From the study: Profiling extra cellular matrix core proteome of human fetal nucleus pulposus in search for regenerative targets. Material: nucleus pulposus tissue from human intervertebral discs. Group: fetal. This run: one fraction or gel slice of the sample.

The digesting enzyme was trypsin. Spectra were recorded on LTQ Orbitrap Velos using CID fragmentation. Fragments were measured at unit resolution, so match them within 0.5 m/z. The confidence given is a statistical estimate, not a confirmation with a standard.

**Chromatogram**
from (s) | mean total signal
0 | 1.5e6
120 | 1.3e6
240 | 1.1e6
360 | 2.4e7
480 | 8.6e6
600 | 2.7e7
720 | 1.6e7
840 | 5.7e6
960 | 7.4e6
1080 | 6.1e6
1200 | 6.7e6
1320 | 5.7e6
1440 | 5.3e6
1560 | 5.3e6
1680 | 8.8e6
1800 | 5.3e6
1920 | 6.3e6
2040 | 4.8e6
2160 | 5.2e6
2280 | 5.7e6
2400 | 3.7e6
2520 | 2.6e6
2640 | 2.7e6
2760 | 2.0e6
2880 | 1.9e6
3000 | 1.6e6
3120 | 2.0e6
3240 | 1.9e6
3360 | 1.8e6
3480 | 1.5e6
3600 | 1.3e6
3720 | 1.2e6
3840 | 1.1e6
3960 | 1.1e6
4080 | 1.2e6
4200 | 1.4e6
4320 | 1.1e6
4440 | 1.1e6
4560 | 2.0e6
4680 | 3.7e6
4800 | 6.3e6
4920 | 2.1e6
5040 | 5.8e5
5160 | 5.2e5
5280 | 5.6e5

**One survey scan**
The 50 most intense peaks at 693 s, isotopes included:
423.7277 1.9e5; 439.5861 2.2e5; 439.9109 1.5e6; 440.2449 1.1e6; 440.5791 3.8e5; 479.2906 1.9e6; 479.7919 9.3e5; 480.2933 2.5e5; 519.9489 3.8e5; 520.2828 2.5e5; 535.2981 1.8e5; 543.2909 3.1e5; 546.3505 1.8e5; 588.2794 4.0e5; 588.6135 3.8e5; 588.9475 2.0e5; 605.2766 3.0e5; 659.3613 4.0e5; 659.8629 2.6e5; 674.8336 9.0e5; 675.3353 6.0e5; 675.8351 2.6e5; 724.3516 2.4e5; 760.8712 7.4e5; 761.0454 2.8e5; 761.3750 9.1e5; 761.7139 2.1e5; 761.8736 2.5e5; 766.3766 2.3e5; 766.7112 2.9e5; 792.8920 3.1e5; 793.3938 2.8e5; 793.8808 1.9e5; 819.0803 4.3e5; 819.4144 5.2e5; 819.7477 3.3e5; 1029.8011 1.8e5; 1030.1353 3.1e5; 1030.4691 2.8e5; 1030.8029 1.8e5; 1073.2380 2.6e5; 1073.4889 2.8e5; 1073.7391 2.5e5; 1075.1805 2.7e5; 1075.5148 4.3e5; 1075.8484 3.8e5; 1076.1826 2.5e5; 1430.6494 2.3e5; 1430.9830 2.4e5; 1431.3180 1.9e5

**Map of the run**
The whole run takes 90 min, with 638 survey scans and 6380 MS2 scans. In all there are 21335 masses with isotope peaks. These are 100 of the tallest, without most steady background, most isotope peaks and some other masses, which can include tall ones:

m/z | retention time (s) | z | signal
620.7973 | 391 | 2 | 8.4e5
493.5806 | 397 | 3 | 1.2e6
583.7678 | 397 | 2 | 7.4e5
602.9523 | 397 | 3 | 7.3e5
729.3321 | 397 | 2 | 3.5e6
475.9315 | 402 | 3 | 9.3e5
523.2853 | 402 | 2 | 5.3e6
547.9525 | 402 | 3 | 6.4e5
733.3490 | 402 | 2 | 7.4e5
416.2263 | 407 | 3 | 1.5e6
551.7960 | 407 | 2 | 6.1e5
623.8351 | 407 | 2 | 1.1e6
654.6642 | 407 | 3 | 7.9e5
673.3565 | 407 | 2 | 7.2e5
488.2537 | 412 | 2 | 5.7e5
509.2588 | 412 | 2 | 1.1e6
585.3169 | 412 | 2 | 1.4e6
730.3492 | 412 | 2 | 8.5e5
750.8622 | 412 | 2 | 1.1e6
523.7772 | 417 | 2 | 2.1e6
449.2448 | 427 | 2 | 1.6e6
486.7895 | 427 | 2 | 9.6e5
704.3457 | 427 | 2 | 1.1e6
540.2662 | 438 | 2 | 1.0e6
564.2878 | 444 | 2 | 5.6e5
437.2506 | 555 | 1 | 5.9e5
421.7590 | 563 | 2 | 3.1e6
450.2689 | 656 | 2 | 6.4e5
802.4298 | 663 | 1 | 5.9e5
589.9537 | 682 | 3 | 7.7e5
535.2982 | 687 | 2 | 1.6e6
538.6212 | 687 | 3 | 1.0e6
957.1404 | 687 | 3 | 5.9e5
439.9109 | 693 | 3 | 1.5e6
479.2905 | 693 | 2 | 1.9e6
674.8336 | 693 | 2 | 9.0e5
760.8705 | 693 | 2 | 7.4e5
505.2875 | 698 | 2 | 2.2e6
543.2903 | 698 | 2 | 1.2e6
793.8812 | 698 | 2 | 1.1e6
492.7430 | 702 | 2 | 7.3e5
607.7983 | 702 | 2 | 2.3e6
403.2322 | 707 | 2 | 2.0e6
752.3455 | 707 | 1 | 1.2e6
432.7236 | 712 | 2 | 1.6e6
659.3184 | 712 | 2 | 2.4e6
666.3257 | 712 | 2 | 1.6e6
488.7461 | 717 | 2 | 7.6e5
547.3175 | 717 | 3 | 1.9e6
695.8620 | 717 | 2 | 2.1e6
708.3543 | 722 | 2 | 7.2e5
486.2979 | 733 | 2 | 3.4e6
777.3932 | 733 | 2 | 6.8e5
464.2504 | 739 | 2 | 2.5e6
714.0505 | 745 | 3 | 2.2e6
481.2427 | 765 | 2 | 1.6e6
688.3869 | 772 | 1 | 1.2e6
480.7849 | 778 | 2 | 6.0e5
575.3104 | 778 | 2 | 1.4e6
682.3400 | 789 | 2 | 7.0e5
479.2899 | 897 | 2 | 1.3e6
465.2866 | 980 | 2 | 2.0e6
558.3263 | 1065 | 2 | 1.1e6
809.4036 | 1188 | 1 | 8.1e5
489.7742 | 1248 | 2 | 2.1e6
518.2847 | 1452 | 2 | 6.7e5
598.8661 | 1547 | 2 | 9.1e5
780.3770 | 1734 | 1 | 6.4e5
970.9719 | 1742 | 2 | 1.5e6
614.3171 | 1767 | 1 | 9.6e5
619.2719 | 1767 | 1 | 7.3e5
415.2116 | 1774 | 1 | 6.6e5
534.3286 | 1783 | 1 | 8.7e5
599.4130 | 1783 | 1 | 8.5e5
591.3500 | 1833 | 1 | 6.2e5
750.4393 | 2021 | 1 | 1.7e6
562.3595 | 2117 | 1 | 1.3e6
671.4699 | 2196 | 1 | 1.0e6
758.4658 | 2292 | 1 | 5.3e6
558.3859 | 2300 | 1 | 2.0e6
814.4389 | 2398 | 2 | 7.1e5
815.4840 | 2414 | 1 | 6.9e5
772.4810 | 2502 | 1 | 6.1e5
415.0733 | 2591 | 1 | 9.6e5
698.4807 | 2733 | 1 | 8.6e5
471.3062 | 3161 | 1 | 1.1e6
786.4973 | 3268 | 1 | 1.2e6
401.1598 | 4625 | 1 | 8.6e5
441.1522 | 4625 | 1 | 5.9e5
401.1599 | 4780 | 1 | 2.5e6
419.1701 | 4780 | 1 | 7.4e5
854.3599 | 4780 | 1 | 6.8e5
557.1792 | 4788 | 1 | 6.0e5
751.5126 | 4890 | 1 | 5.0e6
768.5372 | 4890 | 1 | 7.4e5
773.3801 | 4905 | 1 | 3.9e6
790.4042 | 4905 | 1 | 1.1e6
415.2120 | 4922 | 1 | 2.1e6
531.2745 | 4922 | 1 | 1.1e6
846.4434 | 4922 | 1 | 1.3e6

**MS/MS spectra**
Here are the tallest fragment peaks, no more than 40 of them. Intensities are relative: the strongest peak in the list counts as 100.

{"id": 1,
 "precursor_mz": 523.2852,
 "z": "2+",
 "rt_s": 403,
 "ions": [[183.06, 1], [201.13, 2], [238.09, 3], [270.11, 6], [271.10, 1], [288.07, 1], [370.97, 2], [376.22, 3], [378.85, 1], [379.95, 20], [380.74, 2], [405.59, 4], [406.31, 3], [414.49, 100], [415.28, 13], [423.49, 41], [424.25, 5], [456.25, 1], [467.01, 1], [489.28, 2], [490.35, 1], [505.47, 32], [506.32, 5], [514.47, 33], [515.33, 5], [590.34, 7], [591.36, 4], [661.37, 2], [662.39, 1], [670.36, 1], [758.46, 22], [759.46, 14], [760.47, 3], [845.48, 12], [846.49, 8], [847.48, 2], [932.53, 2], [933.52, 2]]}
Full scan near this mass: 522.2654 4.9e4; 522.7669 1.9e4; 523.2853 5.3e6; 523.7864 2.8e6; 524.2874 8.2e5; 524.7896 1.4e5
Annotated peaks:
m/z 376.22: y3
m/z 489.28: y4
m/z 590.34: y5
m/z 661.37: y6
m/z 758.46: y7
m/z 379.95: y7^2
m/z 845.48: y8
m/z 423.49: y8^2
m/z 201.13: b2
m/z 456.25: b5
m/z 670.36: b7
m/z 414.49: y8-H2O^2
m/z 270.11: b3-H2O
m/z 514.47: parent-H2O^2
m/z 846.49: y8 13C
Proposed sequence: LSSPATLNSR
Confidence in the match: 0.99
Protein: Trypsin (P00761, Sus scrofa), a common contaminant

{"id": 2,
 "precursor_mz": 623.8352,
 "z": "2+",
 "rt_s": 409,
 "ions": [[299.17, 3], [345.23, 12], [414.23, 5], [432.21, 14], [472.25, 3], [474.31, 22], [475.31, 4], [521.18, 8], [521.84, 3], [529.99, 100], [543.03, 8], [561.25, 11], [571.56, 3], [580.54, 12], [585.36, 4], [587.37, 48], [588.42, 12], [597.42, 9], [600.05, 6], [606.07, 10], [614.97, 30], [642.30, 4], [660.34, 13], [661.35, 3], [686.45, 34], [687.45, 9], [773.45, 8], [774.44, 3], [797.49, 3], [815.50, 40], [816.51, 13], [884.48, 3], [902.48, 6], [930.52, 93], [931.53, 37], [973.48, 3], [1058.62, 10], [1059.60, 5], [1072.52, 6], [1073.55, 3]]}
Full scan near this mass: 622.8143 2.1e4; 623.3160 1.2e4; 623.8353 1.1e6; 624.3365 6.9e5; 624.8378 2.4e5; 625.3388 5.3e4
Annotated peaks:
m/z 345.23: y3
m/z 474.31: y4
m/z 587.37: y5
m/z 686.45: y6
m/z 815.50: y7
m/z 930.52: y8
m/z 1058.62: y9
m/z 529.99: y9^2
m/z 580.54: y10^2
m/z 432.21: b4
m/z 561.25: b5
m/z 660.34: b6
m/z 773.45: b7
m/z 902.48: b8
m/z 973.48: b9
m/z 1072.52: b10
m/z 797.49: y7-H2O
m/z 299.17: b3-H2O
m/z 414.23: b4-H2O
m/z 642.30: b6-H2O
m/z 884.48: b8-H2O
m/z 614.97: parent-H2O^2
m/z 475.31: y4 13C
m/z 588.42: y5 13C
m/z 661.35: b6 13C
m/z 687.45: y6 13C
m/z 774.44: b7 13C
m/z 816.51: y7 13C
m/z 931.53: y8 13C
m/z 1059.60: y9 13C
m/z 1073.55: b10 13C
Proposed sequence: STKDEVIEAVR
Confidence in the match: 0.99
Protein: Collagen alpha-1(XIV) chain (COL14A1, Q05707)

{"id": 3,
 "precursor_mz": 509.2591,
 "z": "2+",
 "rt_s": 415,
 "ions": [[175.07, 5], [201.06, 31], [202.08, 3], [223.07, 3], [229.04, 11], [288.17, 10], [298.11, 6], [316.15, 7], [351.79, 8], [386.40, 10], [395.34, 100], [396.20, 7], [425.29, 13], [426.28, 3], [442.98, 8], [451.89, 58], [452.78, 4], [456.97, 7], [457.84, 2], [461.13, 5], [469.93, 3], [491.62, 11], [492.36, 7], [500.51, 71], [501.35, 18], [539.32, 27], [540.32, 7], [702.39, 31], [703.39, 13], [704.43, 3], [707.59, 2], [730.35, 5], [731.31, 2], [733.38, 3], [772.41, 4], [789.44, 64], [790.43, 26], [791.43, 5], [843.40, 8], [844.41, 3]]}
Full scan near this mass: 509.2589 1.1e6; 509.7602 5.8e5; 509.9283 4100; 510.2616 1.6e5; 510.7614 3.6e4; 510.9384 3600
Annotated peaks:
m/z 175.07: y1
m/z 425.29: y3
m/z 539.32: y4
m/z 702.39: y5
m/z 351.79: y5^2
m/z 789.44: y6
m/z 395.34: y6^2
m/z 451.89: y7^2
m/z 229.04: b2
m/z 316.15: b3
m/z 730.35: b6
m/z 843.40: b7
m/z 772.41: y6-NH3
m/z 386.40: y6-H2O^2
m/z 298.11: b3-H2O
m/z 461.13: b4-H2O
m/z 201.06: a2
m/z 288.17: y2 or a3
m/z 500.51: parent-H2O^2
m/z 426.28: y3 13C
m/z 540.32: y4 13C
m/z 703.39: y5 13C
m/z 731.31: b6 13C
m/z 790.43: y6 13C
m/z 844.41: b7 13C
Proposed sequence: DLSYNHLR
Confidence in the match: 0.99
Protein: Fibromodulin (FMOD, Q06828)

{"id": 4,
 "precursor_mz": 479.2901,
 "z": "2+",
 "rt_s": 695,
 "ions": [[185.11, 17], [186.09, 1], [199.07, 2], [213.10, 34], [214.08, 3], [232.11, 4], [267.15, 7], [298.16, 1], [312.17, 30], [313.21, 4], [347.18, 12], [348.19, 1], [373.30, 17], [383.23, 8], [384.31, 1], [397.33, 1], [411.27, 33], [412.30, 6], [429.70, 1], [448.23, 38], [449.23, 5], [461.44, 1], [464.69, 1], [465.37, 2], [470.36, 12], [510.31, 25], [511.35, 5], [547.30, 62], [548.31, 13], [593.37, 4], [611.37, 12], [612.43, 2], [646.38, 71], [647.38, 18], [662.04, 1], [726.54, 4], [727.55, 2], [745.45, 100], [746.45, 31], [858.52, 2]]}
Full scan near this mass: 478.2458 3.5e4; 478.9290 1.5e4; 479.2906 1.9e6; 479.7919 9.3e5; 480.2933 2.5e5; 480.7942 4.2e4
Annotated peaks:
m/z 232.11: y2
m/z 347.18: y3
m/z 448.23: y4
m/z 547.30: y5
m/z 646.38: y6
m/z 745.45: y7
m/z 373.30: y7^2
m/z 213.10: b2
m/z 312.17: b3
m/z 411.27: b4
m/z 510.31: b5
m/z 611.37: b6
m/z 726.54: b7
m/z 593.37: b6-H2O
m/z 185.11: a2
m/z 383.23: a4
m/z 470.36: parent-H2O^2
m/z 412.30: b4 13C
m/z 449.23: y4 13C
m/z 511.35: b5 13C
m/z 548.31: y5 13C
m/z 612.43: b6 13C
m/z 647.38: y6 13C
m/z 746.45: y7 13C
Proposed sequence: VLVVVTDGR
Confidence in the match: 0.98
Protein: Collagen alpha-1(XII) chain (COL12A1, Q99715)

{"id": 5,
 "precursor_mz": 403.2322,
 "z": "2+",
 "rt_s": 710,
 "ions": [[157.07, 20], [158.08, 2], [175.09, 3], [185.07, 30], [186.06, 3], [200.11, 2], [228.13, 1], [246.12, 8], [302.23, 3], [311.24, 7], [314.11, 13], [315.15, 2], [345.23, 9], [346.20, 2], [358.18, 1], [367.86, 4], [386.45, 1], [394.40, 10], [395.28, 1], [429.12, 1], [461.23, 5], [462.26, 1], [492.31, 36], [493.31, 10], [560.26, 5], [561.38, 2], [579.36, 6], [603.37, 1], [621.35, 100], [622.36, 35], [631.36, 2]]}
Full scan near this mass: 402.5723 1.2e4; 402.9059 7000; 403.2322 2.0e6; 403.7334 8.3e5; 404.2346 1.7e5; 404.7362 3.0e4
Annotated peaks:
m/z 175.09: y1
m/z 246.12: y2
m/z 345.23: y3
m/z 492.31: y4
m/z 621.35: y5
m/z 311.24: y5^2
m/z 367.86: y6^2
m/z 185.07: b2
m/z 314.11: b3
m/z 461.23: b4
m/z 560.26: b5
m/z 631.36: b6
m/z 302.23: y5-H2O^2
m/z 157.07: a2 or y1-H2O
m/z 394.40: parent-H2O^2
m/z 462.26: b4 13C
m/z 493.31: y4 13C
m/z 561.38: b5 13C
m/z 622.36: y5 13C
Proposed sequence: ALEFVAR
Confidence in the match: 0.99
Protein: Collagen alpha-3(VI) chain (COL6A3, P12111)

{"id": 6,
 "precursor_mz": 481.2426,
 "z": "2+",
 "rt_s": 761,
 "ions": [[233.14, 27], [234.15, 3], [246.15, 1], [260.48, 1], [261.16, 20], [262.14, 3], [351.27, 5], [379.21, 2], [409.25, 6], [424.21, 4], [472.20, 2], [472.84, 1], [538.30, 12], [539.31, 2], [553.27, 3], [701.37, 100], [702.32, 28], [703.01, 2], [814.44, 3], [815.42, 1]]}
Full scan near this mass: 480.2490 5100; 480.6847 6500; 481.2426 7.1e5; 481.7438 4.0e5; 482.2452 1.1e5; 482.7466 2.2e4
Annotated peaks:
m/z 246.15: y2
m/z 409.25: y3
m/z 538.30: y4
m/z 701.37: y5
m/z 351.27: y5^2
m/z 814.44: y6
m/z 261.16: b2
m/z 424.21: b3
m/z 553.27: b4
m/z 233.14: a2
m/z 539.31: y4 13C
m/z 702.32: y5 13C
m/z 815.42: y6 13C
Proposed sequence: FLYEYAR
Confidence in the match: 0.99
Protein: Albumin (ALB, P02768)

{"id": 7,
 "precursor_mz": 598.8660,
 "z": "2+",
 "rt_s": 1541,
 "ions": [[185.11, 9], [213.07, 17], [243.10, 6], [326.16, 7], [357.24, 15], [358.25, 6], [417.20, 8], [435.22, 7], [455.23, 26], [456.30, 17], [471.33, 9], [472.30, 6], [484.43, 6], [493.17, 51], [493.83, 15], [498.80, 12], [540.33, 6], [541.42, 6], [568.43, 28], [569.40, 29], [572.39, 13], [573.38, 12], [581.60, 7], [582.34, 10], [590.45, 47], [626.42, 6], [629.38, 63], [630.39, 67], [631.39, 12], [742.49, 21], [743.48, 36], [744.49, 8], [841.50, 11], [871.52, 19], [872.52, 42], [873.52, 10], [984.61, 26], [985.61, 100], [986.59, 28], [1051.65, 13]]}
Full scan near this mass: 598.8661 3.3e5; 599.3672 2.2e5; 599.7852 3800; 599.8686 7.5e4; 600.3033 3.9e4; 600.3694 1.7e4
Annotated peaks:
m/z 357.24: y3
m/z 471.33: y4
m/z 572.39: y5
m/z 629.38: y6
m/z 742.49: y7
m/z 871.52: y8
m/z 984.61: y9
m/z 493.17: y9^2
m/z 213.07: b2
m/z 326.16: b3
m/z 455.23: b4
m/z 568.43: b5
m/z 243.10: y2-NH3
m/z 185.11: a2
m/z 540.33: a5
Proposed sequence: IVIELGTNPLK
Confidence in the match: 0.99
Protein: Decorin (DCN, P07585)

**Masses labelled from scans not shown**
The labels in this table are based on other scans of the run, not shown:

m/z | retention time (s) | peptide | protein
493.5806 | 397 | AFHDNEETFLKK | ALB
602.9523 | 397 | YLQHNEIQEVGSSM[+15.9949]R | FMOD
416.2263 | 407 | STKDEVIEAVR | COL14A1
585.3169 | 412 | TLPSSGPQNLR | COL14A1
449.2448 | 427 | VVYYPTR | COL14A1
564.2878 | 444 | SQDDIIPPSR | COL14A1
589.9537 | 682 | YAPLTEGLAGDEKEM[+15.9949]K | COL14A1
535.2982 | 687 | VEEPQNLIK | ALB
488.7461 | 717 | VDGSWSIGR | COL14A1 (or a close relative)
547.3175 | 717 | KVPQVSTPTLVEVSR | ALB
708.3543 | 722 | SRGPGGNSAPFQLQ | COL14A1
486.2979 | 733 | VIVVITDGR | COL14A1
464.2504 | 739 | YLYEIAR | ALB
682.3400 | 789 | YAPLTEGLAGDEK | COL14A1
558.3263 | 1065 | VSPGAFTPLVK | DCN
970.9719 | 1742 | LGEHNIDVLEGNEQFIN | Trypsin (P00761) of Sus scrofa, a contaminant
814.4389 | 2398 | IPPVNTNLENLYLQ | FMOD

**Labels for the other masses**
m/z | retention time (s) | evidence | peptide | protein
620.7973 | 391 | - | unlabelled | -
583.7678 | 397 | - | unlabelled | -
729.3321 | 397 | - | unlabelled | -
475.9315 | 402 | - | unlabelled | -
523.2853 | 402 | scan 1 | LSSPATLNSR | Trypsin (P00761) of Sus scrofa, a contaminant
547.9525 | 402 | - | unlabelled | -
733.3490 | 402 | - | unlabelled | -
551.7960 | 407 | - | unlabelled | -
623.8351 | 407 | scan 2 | STKDEVIEAVR | COL14A1
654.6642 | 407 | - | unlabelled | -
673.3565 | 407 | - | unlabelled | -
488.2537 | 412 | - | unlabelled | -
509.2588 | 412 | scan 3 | DLSYNHLR | FMOD
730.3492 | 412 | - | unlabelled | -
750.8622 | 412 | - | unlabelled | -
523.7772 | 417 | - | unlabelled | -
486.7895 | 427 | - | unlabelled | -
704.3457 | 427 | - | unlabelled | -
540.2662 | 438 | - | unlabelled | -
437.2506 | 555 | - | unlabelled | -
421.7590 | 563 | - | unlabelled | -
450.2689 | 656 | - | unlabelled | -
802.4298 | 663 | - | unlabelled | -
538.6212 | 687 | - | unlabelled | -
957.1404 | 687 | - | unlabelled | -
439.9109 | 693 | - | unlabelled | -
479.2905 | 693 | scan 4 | VLVVVTDGR | COL12A1
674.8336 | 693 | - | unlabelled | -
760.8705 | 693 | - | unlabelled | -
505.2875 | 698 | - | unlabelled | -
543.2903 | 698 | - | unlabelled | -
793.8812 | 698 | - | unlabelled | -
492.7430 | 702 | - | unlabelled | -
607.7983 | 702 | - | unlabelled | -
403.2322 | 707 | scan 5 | ALEFVAR | COL6A3
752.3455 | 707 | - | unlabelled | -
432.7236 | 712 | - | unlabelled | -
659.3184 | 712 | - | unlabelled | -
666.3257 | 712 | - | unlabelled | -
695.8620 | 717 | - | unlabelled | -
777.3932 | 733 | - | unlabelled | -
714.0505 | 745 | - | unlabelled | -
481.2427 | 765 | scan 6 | FLYEYAR | ALB
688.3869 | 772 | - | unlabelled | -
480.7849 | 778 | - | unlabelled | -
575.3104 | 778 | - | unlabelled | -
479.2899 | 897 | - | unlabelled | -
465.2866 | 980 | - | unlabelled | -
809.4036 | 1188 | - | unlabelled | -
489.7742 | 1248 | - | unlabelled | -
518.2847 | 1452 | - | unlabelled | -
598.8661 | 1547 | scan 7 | IVIELGTNPLK | DCN
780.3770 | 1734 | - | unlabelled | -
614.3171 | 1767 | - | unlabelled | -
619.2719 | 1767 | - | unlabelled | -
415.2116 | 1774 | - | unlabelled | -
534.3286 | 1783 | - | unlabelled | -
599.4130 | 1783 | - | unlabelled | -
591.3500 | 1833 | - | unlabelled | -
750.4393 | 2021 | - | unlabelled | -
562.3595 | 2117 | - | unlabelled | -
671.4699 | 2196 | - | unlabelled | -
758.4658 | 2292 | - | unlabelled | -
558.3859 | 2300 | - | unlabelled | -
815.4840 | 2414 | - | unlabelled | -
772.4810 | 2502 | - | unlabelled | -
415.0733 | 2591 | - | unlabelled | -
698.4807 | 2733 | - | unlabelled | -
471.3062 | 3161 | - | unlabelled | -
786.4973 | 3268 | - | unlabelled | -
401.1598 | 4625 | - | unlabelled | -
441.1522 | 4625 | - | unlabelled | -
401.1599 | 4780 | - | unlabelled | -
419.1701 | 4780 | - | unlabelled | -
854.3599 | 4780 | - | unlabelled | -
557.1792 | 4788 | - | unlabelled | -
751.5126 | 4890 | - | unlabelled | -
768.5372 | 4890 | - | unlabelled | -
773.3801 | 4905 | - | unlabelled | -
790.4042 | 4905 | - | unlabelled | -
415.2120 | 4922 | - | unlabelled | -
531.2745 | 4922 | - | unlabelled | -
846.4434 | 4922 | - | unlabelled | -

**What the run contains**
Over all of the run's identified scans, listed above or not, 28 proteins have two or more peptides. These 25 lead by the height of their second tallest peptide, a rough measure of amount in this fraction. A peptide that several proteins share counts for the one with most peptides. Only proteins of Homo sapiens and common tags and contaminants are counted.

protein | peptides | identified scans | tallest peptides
Collagen alpha-1(XIV) chain (COL14A1, Q05707) | 60 | 196 | 3.4e6 2.0e6 1.6e6
Albumin (ALB, P02768) | 12 | 36 | 2.5e6 1.9e6 1.6e6
Trypsin (P00761, Sus scrofa), a common contaminant | 8 | 25 | 5.3e6 1.5e6 1.7e5
Fibromodulin (FMOD, Q06828) | 14 | 48 | 2.1e6 1.1e6 7.3e5
Decorin (DCN, P07585) | 11 | 36 | 1.1e6 9.1e5 1.7e5
Collagen alpha-3(VI) chain (COL6A3, P12111) | 57 | 139 | 2.0e6 5.4e5 5.4e5
Prelamin-A/C (LMNA, P02545) | 4 | 6 | 7.2e5 5.1e5 5.2e4
Prolargin (PRELP, P51888) | 6 | 26 | 4.3e5 4.2e5 2.8e5
Collagen alpha-1(XII) chain (COL12A1, Q99715) | 21 | 46 | 1.9e6 3.9e5 3.7e5
Matrilin-1 (MATN1, P21941) | 17 | 53 | 5.0e5 3.5e5 2.7e5
Periostin (POSTN, Q15063) | 15 | 31 | 3.1e5 3.0e5 1.8e5
Transforming growth factor-beta-induced protein ig-h3 (TGFBI, Q15582) | 8 | 16 | 2.5e5 2.0e5 1.7e5
Biglycan (BGN, P21810) | 5 | 11 | 5.4e5 1.0e5 5.6e4
Collagen alpha-2(VI) chain (COL6A2, P12110) | 5 | 11 | 2.4e5 8.5e4 5.9e4
Aggrecan core protein (ACAN, P16112) | 2 | 2 | 8.6e4 6.1e4
Cartilage oligomeric matrix protein (COMP, P49747) | 3 | 3 | 4.8e5 6.0e4 1.9e4
Collagen alpha-2(I) chain (COL1A2, P08123) | 3 | 4 | 1.7e5 5.4e4 3.3e4
Lumican (LUM, P51884) | 3 | 3 | 7.1e4 4.8e4 2.0e4
Endoplasmin (HSP90B1, P14625) | 3 | 5 | 9.5e4 4.7e4 3.4e4
Tubulin alpha-1A chain (TUBA1A, Q71U36) (or a close relative) | 3 | 7 | 5.6e4 4.5e4 0
Endoplasmic reticulum chaperone BiP (HSPA5, P11021) | 4 | 6 | 6.0e4 4.5e4 2.0e4
Transitional endoplasmic reticulum ATPase (VCP, P55072) | 6 | 9 | 5.8e4 2.2e4 1.9e4
Hyaluronan and proteoglycan link protein 1 (HAPLN1, P10915) | 3 | 6 | 2.3e4 2.1e4 4100
Cartilage intermediate layer protein 2 (CILP2, Q8IUL8) | 3 | 4 | 6.2e4 1.0e4 9800
Keratin, type II cytoskeletal 1 (KRT1, P04264), a common contaminant | 2 | 5 | 6.3e4 6100